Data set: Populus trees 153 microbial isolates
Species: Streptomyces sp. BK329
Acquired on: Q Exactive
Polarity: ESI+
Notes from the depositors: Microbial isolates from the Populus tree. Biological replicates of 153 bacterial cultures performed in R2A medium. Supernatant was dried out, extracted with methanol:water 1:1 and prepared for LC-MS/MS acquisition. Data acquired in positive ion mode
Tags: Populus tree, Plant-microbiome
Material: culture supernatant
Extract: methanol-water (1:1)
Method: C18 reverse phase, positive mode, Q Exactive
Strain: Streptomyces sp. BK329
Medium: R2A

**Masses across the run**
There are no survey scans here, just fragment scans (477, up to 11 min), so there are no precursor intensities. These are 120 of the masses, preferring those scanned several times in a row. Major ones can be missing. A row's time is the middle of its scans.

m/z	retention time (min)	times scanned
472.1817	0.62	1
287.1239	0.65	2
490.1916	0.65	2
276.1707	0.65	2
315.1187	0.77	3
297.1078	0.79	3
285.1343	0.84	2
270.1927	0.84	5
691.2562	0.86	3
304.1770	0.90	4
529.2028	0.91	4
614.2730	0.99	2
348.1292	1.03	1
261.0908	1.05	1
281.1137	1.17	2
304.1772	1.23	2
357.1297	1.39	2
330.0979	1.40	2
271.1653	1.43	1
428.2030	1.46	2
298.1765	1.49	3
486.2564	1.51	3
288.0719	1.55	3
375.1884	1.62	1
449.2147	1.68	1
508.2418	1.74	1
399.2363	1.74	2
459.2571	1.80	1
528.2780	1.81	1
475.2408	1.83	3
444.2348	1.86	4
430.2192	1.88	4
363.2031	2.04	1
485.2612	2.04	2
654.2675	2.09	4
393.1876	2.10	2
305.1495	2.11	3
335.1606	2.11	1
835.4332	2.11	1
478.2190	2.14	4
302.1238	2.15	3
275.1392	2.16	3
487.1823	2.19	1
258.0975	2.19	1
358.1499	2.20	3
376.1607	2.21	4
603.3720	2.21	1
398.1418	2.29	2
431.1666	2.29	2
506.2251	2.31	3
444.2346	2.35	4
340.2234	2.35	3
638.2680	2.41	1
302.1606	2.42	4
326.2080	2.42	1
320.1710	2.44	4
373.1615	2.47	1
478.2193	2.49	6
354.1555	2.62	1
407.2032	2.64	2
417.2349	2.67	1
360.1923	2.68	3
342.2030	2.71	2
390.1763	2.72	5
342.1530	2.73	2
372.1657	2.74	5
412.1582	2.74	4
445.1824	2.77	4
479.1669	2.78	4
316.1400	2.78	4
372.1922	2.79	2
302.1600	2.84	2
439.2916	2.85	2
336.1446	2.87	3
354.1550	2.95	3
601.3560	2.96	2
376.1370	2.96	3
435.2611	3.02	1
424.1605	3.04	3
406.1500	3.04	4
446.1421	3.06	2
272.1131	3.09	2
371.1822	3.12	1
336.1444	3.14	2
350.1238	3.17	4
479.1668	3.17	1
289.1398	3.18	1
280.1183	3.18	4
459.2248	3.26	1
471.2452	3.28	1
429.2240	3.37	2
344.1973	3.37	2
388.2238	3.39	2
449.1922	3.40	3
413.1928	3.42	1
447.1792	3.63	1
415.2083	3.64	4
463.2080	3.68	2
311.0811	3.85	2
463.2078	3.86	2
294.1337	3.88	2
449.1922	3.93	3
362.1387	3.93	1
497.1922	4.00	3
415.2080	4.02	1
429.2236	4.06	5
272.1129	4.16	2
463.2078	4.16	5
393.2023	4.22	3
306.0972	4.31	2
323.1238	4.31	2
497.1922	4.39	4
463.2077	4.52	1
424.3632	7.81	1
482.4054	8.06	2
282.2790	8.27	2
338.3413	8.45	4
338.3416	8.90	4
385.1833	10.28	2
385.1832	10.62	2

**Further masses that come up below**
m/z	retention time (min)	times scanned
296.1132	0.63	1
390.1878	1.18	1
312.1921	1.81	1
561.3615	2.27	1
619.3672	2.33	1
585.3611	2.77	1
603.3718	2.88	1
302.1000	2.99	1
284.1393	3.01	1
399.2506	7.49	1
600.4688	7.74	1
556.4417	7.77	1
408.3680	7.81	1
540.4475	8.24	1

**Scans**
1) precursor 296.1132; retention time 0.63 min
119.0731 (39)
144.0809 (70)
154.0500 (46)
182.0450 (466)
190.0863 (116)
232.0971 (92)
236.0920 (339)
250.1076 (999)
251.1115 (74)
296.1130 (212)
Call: Tentatively 2-[[(1R)-1-carboxy-2-phenylethyl]amino]pentanedioic acid, O=C(O)CCC(NC(Cc1ccccc1)C(=O)O)C(=O)O (C14H17NO6, [M+H]+). (p = 0.56). Class: Carboxylic acids and derivatives.
Assigned peaks: 144.0809: C10H10N+ | 154.0500: C7H8NO3+ | 182.0450: C8H8NO4+ | 190.0863: C11H12NO2+ | 232.0971: C13H14NO3+ | 236.0920: C12H14NO4+ | 250.1076: C13H16NO4+ | 296.1130: precursor
Chance of each structure for C14H17NO6 [M+H]+: 0.56 2-[[(1R)-1-carboxy-2-phenylethyl]amino]pentanedioic acid, O=C(O)CCC(NC(Cc1ccccc1)C(=O)O)C(=O)O | 0.04 2-[(1-carboxy-3-phenylpropyl)amino]butanedioic acid, O=C(O)CC(NC(CCc1ccccc1)C(=O)O)C(=O)O | 0.40 other

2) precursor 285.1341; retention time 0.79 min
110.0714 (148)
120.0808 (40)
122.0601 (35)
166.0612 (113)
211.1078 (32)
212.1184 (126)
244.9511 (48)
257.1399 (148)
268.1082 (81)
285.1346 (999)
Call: Tentatively CYCLO(-HIS-PHE), O=C1NC(Cc2cnc[nH]2)C(=O)NC1Cc1ccccc1 or a related isomer (C15H16N4O2, [M+H]+). (p = 0.63). Class: Carboxylic acids and derivatives.
Assigned peaks: 110.0714: C5H8N3+ | 122.0601: C7H8NO+ | 166.0612: C7H8N3O2+ | 212.1184: C13H14N3+ | 257.1399: C14H17N4O+ | 268.1082: C15H14N3O2+ | 285.1346: precursor

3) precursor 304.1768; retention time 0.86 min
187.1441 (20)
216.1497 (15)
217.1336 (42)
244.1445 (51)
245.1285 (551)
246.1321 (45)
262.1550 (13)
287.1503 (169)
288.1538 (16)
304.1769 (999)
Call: [M+H]+ of C15H21N5O2; probably N=C(N)NCCCC1NC(=O)C(Cc2ccccc2)NC1=O or a near isomer. (p = 0.74). Class: Carboxylic acids and derivatives.
Assigned peaks: 217.1336: C13H17N2O+ | 244.1445: C14H18N3O+ | 245.1285: C14H17N2O2+ | 287.1503: C15H19N4O2+ | 304.1769: precursor

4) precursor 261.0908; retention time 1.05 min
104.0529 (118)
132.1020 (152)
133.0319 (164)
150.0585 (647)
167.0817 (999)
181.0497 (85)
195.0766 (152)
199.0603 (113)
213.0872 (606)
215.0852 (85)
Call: [M+H]+ of C10H16N2O4S. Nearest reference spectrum PyroGlu-Met, CSCCC(NC(=O)C1CCC(=O)N1)C(=O)O; the fit is partial, so an isomer is as likely. Compound class: Carboxylic acids and derivatives.
Assigned peaks: 104.0529: C4H10NS+ | 132.1020: C6H14NO2+ | 133.0319: C5H9O2S+ | 150.0585: C5H12NO2S+ | 167.0817: C8H11N2O2+ | 195.0766: C9H11N2O3+ | 213.0872: C9H13N2O4+ | 215.0852: C9H15N2O2S+

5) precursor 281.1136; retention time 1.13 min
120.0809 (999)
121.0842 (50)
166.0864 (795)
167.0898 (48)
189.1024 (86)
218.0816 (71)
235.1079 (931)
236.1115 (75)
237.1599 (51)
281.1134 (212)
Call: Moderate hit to Asp-Phe, NC(CC(=O)O)C(O)=NC(Cc1ccccc1)C(=O)O; C13H16N2O5 as [M+H]+. The formula is firmer than the structure. (Organic acids and derivatives / Carboxylic acids and derivatives).
Assigned peaks: 166.0864: C9H12NO2+ | 235.1079: C12H15N2O3+ | 281.1134: precursor

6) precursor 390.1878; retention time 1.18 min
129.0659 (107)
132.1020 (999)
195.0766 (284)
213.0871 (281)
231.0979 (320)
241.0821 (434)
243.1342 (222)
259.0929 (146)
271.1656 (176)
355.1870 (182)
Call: Tentatively Glu-Ile-Glu, CCC(C)C(NC(=O)C(N)CCC(=O)O)C(=O)NC(CCC(=O)O)C(=O)O or a related isomer (C16H27N3O8, [M+H]+). (p = 0.51).
Assigned peaks: 129.0659: C5H9N2O2+ | 132.1020: C6H14NO2+ | 195.0766: C9H11N2O3+ | 213.0871: C9H13N2O4+ | 231.0979: C9H15N2O5+ | 241.0821: C10H13N2O5+ | 243.1342: C11H19N2O4+ | 259.0929: C10H15N2O6+ | 271.1656: C13H23N2O4+

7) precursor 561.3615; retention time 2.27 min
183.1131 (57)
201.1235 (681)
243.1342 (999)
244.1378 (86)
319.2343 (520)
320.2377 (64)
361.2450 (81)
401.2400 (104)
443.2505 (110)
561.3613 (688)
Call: Putatively deferoxamine (C25H48N6O8, [M+H]+): CC(=O)N(O)CCCCCNC(=O)CCC(=O)N(O)CCCCCNC(=O)CCC(=O)N(O)CCCCCN. (Organic acids and derivatives / Carboxylic acids and derivatives).
Assigned peaks: 183.1131: C9H15N2O2+ | 201.1235: C9H17N2O3+ | 243.1342: C11H19N2O4+ from *C(=O)CCC(=O)NCCCCCN(O)C(C)=O | 319.2343: C14H31N4O4+ from *N(O)CCCCCNC(=O)CCC(=O)N(O)CCCCCN | 361.2450: C16H33N4O5+ | 401.2400: C18H33N4O6+ | 443.2505: C20H35N4O7+ | 561.3613: precursor

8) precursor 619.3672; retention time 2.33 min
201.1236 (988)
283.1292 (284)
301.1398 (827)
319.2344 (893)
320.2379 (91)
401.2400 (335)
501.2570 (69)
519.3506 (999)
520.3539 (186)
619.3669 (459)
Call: Level 3: C27H50N6O10 | [M+H]+ | Desferrioxamine G1 or isomer | N(O)(CCCCCNC(=O)CCC(=O)N(O)CCCCCNC(=O)CCC(=O)N(O)CCCCCN)C(=O)CCC(=O)O. Class: Lipids and lipid-like molecules > Fatty Acyls.
Assigned peaks: 201.1236: C9H17N2O3+ | 319.2344: C14H31N4O4+ | 519.3506: C23H47N6O7+ | 619.3669: precursor

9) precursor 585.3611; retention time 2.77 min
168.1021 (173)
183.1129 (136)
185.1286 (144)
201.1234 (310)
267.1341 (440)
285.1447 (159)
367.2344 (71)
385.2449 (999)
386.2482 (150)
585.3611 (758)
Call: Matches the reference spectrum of dehydroxynocardamine. Formula C27H48N6O8, ion [M+H]+, structure O=C1CCC(=O)NCCCCCN(O)C(=O)CCC(=O)NCCCCCN(O)C(=O)CCC(=O)NCCCCCN1. Compound class: Phenylpropanoids and polyketides > Macrolactams.
Assigned peaks: 168.1021: C9H14NO2+ | 183.1129: C9H15N2O2+ | 185.1286: C9H17N2O2+ | 201.1234: C9H17N2O3+ | 267.1341: C13H19N2O4+ | 285.1447: C13H21N2O5+ | 385.2449: C18H33N4O5+ | 585.3611: precursor

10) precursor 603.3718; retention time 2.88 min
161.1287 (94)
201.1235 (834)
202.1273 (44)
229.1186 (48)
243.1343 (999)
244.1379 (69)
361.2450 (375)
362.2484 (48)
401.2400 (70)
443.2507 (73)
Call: [M+H]+ of C27H50N6O9; probably CC(=O)NCCCCCN(O)C(=O)CCC(=O)NCCCCCN(O)C(=O)CCC(=O)NCCCCCN(O)C(C)=O or a near isomer. (p = 0.73). Class: Fatty Acyls.
Assigned peaks: 161.1287: C7H17N2O2+ | 201.1235: C9H17N2O3+ | 229.1186: C10H17N2O4+ | 243.1343: C11H19N2O4+ | 361.2450: C16H33N4O5+ | 401.2400: C18H33N4O6+ | 443.2507: C20H35N4O7+
Chance of each structure for C27H50N6O9 [M+H]+: 0.19 CC(=O)NCCCCCN(O)C(=O)CCC(=O)NCCCCCN(O)C(=O)CCC(=O)NCCCCCN(O)C(C)=O | 0.81 other

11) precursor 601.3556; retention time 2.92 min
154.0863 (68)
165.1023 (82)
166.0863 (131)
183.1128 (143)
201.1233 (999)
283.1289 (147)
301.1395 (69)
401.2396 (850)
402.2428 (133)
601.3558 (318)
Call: C27H48N6O9, seen as [M+H]+. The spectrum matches deferrioxamine E, O=C1CCC(=O)N(O)CCCCCNC(=O)CCC(=O)N(O)CCCCCNC(=O)CCC(=O)N(O)CCCCCN1 (MSI level 2). Class: Macrolactams.
Assigned peaks: 154.0863: C8H12NO2+ | 165.1023: C9H13N2O+ | 166.0863: C9H12NO2+ | 183.1128: C9H15N2O2+ | 201.1233: C9H17N2O3+ | 283.1289: C13H19N2O5+ | 301.1395: C13H21N2O6+ | 401.2396: C18H33N4O6+ | 601.3558: precursor

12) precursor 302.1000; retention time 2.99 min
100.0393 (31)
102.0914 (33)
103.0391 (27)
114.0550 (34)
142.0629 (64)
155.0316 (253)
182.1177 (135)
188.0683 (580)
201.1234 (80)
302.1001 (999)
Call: Tentatively 5-[[(1S)-1-carboxy-2-phenylethyl]amino]-5-oxopentanoic acid, O=C(O)CCCC(=O)NC(Cc1ccccc1)C(=O)O or a related isomer (C14H17NO5, [M+Na]+). (p = 0.50). Class: Carboxylic acids and derivatives.
Assigned peaks: 100.0393: C4H6NO2+ | 102.0914: C5H12NO+ | 103.0391: C4H7O3+ | 114.0550: C5H8NO2+ | 142.0629: C8H9NNa+ | 155.0316: C5H8NaO4+ | 182.1177: C10H16NO2+ | 188.0683: C9H11NNaO2+ | 302.1001: precursor

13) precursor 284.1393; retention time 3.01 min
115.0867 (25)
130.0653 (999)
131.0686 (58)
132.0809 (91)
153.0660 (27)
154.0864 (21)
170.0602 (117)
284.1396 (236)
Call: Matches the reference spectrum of cyclo(L-Trp-L-Pro). Formula C16H17N3O2, ion [M+H]+, structure O=C1NC(Cc2c[nH]c3ccccc23)C(=O)N2CCCC12. Class: Organic acids and derivatives / Carboxylic acids and derivatives.
Assigned peaks: 115.0867: C5H11N2O+ | 130.0653: C9H8N+ indolylmethyl (quinolinium) | 132.0809: C9H10N+ from *Cc1c[nH]c2ccccc12 | 153.0660: C7H9N2O2+ from *C1NC(=O)C2CCCN2C1=O | 170.0602: C11H8NO+ | 284.1396: precursor

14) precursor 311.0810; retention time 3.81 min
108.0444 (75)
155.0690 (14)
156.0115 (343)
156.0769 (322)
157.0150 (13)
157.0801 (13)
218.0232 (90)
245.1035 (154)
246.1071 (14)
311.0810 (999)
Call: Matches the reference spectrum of Sulfadimethoxine. Formula C12H14N4O4S, ion [M+H]+, structure COc1cc(NS(=O)(=O)c2ccc(N)cc2)nc(OC)n1. (Benzenoids > Benzene and substituted derivatives).
Assigned peaks: 108.0444: C6H6NO+ | 156.0115: C6H6NO2S+ from *S(=O)(=O)c1ccc(N)cc1 | 156.0769: C6H10N3O2+ from *Nc1cc(OC)nc(OC)n1 | 218.0232: C6H8N3O4S+ from *S(=O)(=O)Nc1cc(OC)nc(OC)n1 | 245.1035: C12H13N4O2+ | 311.0810: precursor

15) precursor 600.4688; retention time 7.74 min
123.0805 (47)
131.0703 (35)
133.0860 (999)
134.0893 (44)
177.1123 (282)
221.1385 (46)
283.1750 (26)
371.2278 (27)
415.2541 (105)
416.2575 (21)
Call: [M+NH4]+ of C30H62O10; probably Polidocanol, CCCCCCCCCCCCOCCOCCOCCOCCOCCOCCOCCOCCOCCO or a near isomer. (p = 0.76). Class: Organooxygen compounds.
Assigned peaks: 123.0805: C8H11O+ | 133.0860: C6H13O3+ | 177.1123: C8H17O4+ | 221.1385: C10H21O5+ | 415.2541: C18H39O10+

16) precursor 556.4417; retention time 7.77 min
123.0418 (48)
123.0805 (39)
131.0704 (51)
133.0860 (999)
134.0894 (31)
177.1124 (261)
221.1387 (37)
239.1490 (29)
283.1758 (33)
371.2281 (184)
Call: Tentatively Octaethylene glycol monododecyl ether, CCCCCCCCCCCCOCCOCCOCCOCCOCCOCCOCCOCCO or a related isomer (C28H58O9, [M+NH4]+). (p = 0.67). Class: Organooxygen compounds.
Assigned peaks: 131.0704: C6H11O3+ | 133.0860: C6H13O3+ | 177.1124: C8H17O4+ | 371.2281: C16H35O9+

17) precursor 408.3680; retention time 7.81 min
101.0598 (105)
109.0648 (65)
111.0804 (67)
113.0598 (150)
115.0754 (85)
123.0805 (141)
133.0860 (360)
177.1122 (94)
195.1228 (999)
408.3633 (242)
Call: Tentatively 2-[2-[2-(2-tetradecoxyethoxy)ethoxy]ethoxy]ethanol, CCCCCCCCCCCCCCOCCOCCOCCOCCO or a related isomer (C22H46O5, [M+NH4]+). (p = 0.67).
Assigned peaks: 101.0598: C5H9O2+ | 109.0648: C7H9O+ | 111.0804: C7H11O+ | 113.0598: C6H9O2+ | 115.0754: C6H11O2+ | 123.0805: C8H11O+ | 195.1228: C8H19O5+

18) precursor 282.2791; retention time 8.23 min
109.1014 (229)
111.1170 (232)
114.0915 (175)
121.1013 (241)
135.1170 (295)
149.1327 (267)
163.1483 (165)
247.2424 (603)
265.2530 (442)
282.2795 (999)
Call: Tentatively the lipid FA 18:1 amide (C18H35NO, [M+H]+). (p = 0.52).
Assigned peaks: 109.1014: C8H13+ | 111.1170: C8H15+ | 114.0915: C6H12NO+ | 121.1013: C9H13+ | 135.1170: C10H15+ | 149.1327: C11H17+ | 247.2424: C18H31+ | 265.2530: C18H33O+ | 282.2795: precursor

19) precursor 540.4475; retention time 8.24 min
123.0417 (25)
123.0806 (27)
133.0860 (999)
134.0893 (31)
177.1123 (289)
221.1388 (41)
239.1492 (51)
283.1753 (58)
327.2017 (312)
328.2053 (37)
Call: Tentatively CCCCCCCCCCCCCCOCCOCCOCCOCCOCCOCCOCCO or a related isomer (C28H58O8, [M+NH4]+). (p = 0.51). Class: Organooxygen compounds.
Assigned peaks: 239.1492: C10H23O6+ | 283.1753: C12H27O7+ | 327.2017: C14H31O8+

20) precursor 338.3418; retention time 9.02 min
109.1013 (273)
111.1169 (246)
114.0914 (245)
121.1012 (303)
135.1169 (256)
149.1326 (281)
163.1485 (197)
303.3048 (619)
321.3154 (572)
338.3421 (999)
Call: C22H43NO, [M+H]+: FA 22:1 amide or an isomer (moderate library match). Class: fatty acid amide.
Assigned peaks: 109.1013: C8H13+ | 111.1169: C8H15+ | 114.0914: C6H12NO+ | 121.1012: C9H13+ | 135.1169: C10H15+ | 149.1326: C11H17+ | 163.1485: C12H19+ | 303.3048: C22H39+ | 321.3154: C22H41O+ | 338.3421: precursor

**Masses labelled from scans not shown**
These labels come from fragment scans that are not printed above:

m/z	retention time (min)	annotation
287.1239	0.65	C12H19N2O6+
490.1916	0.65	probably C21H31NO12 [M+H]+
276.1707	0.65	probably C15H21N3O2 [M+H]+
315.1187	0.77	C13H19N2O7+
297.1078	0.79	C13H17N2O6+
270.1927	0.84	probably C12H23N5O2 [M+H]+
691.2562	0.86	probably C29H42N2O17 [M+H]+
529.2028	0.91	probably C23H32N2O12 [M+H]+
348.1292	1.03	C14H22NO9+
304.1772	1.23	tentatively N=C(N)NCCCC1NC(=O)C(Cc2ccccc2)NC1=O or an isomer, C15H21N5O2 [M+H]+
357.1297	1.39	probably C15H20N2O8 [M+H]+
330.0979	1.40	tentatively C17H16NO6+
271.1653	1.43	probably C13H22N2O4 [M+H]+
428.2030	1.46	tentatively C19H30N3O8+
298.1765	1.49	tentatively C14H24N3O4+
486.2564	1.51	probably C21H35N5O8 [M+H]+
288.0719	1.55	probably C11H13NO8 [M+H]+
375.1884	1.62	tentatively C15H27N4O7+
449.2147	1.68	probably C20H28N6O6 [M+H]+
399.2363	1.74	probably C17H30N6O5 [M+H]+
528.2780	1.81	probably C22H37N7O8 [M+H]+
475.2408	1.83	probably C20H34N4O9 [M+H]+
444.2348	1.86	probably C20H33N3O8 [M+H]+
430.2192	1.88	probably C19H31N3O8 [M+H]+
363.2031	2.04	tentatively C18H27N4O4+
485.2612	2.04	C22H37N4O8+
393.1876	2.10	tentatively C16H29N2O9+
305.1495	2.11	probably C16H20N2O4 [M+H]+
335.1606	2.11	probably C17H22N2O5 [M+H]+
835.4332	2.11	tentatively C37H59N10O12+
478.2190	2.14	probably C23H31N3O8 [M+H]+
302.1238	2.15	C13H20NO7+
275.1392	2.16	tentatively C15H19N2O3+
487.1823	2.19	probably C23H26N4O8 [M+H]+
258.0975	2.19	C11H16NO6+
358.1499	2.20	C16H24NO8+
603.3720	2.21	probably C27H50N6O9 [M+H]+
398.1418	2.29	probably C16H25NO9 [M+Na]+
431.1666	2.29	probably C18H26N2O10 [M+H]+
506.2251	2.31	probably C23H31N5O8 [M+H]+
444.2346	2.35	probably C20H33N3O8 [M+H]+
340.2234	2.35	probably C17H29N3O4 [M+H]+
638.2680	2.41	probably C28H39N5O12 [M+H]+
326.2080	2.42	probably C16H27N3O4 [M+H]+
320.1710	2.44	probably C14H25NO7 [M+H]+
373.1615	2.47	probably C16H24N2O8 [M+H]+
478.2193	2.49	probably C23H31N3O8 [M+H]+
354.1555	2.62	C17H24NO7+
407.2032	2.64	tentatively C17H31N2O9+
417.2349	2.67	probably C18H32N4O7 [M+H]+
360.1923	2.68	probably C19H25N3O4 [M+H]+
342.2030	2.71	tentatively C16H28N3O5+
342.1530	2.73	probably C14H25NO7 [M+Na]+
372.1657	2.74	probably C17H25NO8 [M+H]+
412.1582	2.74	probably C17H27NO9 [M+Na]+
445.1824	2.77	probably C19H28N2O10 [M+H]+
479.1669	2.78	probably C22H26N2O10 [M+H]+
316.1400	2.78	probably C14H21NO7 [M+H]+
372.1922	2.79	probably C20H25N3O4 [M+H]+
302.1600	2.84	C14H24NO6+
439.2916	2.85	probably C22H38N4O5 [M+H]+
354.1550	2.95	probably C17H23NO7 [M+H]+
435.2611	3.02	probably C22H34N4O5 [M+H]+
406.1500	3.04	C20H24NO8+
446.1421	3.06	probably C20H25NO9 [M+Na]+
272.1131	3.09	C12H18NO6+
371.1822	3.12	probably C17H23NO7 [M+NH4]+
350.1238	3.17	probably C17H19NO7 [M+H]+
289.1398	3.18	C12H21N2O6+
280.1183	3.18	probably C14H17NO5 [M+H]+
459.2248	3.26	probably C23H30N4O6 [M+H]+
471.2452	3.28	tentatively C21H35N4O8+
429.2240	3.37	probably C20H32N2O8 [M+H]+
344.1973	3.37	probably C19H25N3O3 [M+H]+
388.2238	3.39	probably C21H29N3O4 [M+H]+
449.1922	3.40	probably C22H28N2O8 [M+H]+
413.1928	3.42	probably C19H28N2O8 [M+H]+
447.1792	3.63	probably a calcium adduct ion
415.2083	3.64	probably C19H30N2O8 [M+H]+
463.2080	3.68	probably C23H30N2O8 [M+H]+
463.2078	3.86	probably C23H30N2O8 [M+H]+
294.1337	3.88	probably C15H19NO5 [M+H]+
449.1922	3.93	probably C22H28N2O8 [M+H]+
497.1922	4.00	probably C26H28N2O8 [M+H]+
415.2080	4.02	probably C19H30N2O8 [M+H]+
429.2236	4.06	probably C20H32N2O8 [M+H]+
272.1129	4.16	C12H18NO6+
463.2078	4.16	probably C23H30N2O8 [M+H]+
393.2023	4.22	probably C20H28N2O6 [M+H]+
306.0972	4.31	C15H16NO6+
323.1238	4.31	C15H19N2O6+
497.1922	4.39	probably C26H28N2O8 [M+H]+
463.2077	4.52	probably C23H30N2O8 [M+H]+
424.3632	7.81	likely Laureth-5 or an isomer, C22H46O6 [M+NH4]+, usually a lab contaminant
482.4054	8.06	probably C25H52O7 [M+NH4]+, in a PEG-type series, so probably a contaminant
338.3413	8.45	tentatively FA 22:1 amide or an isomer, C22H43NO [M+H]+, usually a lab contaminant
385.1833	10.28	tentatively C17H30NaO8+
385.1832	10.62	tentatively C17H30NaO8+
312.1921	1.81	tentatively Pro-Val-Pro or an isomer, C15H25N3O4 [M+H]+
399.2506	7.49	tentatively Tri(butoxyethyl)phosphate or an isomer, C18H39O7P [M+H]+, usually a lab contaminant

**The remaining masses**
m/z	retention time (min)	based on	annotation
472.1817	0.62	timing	probably [M+H-H2O]+ of the molecule that gives 490.1916 (C21H31NO12)
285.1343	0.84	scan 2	tentatively CYCLO(-HIS-PHE) or an isomer, C15H16N4O2 [M+H]+
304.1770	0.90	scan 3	likely N=C(N)NCCCC1NC(=O)C(Cc2ccccc2)NC1=O or an isomer, C15H21N5O2 [M+H]+
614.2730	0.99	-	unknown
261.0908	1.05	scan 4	tentatively PyroGlu-Met or an isomer, C10H16N2O4S [M+H]+
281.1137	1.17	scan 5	tentatively Asp-Phe or an isomer, C13H16N2O5 [M+H]+
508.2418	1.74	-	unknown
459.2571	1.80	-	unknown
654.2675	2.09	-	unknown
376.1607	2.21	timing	probably [M+H]+ of the molecule that gives 398.1418 (C16H25NO9)
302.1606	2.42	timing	probably [M+H-H2O]+ of the molecule that gives 320.1710 (C14H25NO7)
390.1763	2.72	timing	probably [M+H]+ of the molecule that gives 412.1582 (C17H27NO9)
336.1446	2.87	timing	probably [M+H-H2O]+ of the molecule that gives 354.1550 (C17H23NO7)
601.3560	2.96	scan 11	putatively deferrioxamine E, C27H48N6O9 [M+H]+
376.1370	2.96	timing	probably [M+Na]+ of the molecule that gives 354.1550 (C17H23NO7)
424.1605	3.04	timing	probably [M+H]+ of the molecule that gives 446.1421 (C20H25NO9)
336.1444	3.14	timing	probably [M+H-H2O]+ of the molecule that gives 371.1822 (C17H23NO7)
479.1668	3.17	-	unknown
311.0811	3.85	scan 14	putatively Sulfadimethoxine, C12H14N4O4S [M+H]+, often an added standard
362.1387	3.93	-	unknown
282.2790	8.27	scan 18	tentatively FA 18:1 amide, C18H35NO [M+H]+, usually a lab contaminant
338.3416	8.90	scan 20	tentatively FA 22:1 amide or an isomer, C22H43NO [M+H]+, usually a lab contaminant
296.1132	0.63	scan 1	tentatively 2-[[(1R)-1-carboxy-2-phenylethyl]amino]pentanedioic acid, C14H17NO6 [M+H]+
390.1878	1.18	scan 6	tentatively Glu-Ile-Glu or an isomer, C16H27N3O8 [M+H]+
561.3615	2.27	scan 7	putatively deferoxamine, C25H48N6O8 [M+H]+
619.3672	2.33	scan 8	tentatively Desferrioxamine G1 or an isomer, C27H50N6O10 [M+H]+
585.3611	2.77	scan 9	putatively dehydroxynocardamine, C27H48N6O8 [M+H]+
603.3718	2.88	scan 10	likely CC(=O)NCCCCCN(O)C(=O)CCC(=O)NCCCCCN(O)C(=O)CCC(=O)NCCCCCN(O)C(C)=O or an isomer, C27H50N6O9 [M+H]+
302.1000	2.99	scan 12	tentatively 5-[[(1S)-1-carboxy-2-phenylethyl]amino]-5-oxopentanoic acid or an isomer, C14H17NO5 [M+Na]+
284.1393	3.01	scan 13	putatively cyclo(L-Trp-L-Pro), C16H17N3O2 [M+H]+
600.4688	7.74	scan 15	likely Polidocanol or an isomer, C30H62O10 [M+NH4]+, usually a lab contaminant
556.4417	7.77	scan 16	tentatively Octaethylene glycol monododecyl ether or an isomer, C28H58O9 [M+NH4]+, usually a lab contaminant
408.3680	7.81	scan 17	tentatively 2-[2-[2-(2-tetradecoxyethoxy)ethoxy]ethoxy]ethanol or an isomer, C22H46O5 [M+NH4]+, usually a lab contaminant
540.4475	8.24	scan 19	tentatively CCCCCCCCCCCCCCOCCOCCOCCOCCOCCOCCOCCO or an isomer, C28H58O8 [M+NH4]+, usually a lab contaminant

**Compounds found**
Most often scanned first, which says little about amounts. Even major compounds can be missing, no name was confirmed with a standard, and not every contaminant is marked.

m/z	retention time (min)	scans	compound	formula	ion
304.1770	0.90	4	likely N=C(N)NCCCC1NC(=O)C(Cc2ccccc2)NC1=O or an isomer	C15H21N5O2	[M+H]+
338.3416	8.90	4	tentatively FA 22:1 amide or an isomer, usually a lab contaminant	C22H43NO	[M+H]+
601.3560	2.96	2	putatively deferrioxamine E	C27H48N6O9	[M+H]+
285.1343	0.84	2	tentatively CYCLO(-HIS-PHE) or an isomer	C15H16N4O2	[M+H]+
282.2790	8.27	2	tentatively FA 18:1 amide, usually a lab contaminant	C18H35NO	[M+H]+
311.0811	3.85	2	putatively Sulfadimethoxine, often an added standard	C12H14N4O4S	[M+H]+
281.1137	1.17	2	tentatively Asp-Phe or an isomer	C13H16N2O5	[M+H]+
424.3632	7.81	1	likely Laureth-5 or an isomer, usually a lab contaminant	C22H46O6	[M+NH4]+
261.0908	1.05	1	tentatively PyroGlu-Met or an isomer	C10H16N2O4S	[M+H]+
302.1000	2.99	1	tentatively 5-[[(1S)-1-carboxy-2-phenylethyl]amino]-5-oxopentanoic acid or an isomer	C14H17NO5	[M+Na]+
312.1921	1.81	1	tentatively Pro-Val-Pro or an isomer	C15H25N3O4	[M+H]+
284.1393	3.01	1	putatively cyclo(L-Trp-L-Pro)	C16H17N3O2	[M+H]+
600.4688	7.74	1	likely Polidocanol or an isomer, usually a lab contaminant	C30H62O10	[M+NH4]+
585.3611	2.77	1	putatively dehydroxynocardamine	C27H48N6O8	[M+H]+
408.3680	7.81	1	tentatively 2-[2-[2-(2-tetradecoxyethoxy)ethoxy]ethoxy]ethanol or an isomer, usually a lab contaminant	C22H46O5	[M+NH4]+
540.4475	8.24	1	tentatively CCCCCCCCCCCCCCOCCOCCOCCOCCOCCOCCOCCO or an isomer, usually a lab contaminant	C28H58O8	[M+NH4]+
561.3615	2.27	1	putatively deferoxamine	C25H48N6O8	[M+H]+
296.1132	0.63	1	tentatively 2-[[(1R)-1-carboxy-2-phenylethyl]amino]pentanedioic acid	C14H17NO6	[M+H]+
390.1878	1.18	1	tentatively Glu-Ile-Glu or an isomer	C16H27N3O8	[M+H]+
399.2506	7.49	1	tentatively Tri(butoxyethyl)phosphate or an isomer, usually a lab contaminant	C18H39O7P	[M+H]+
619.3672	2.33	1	tentatively Desferrioxamine G1 or an isomer	C27H50N6O10	[M+H]+
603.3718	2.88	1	likely CC(=O)NCCCCCN(O)C(=O)CCC(=O)NCCCCCN(O)C(=O)CCC(=O)NCCCCCN(O)C(C)=O or an isomer	C27H50N6O9	[M+H]+
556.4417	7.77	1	tentatively Octaethylene glycol monododecyl ether or an isomer, usually a lab contaminant	C28H58O9	[M+NH4]+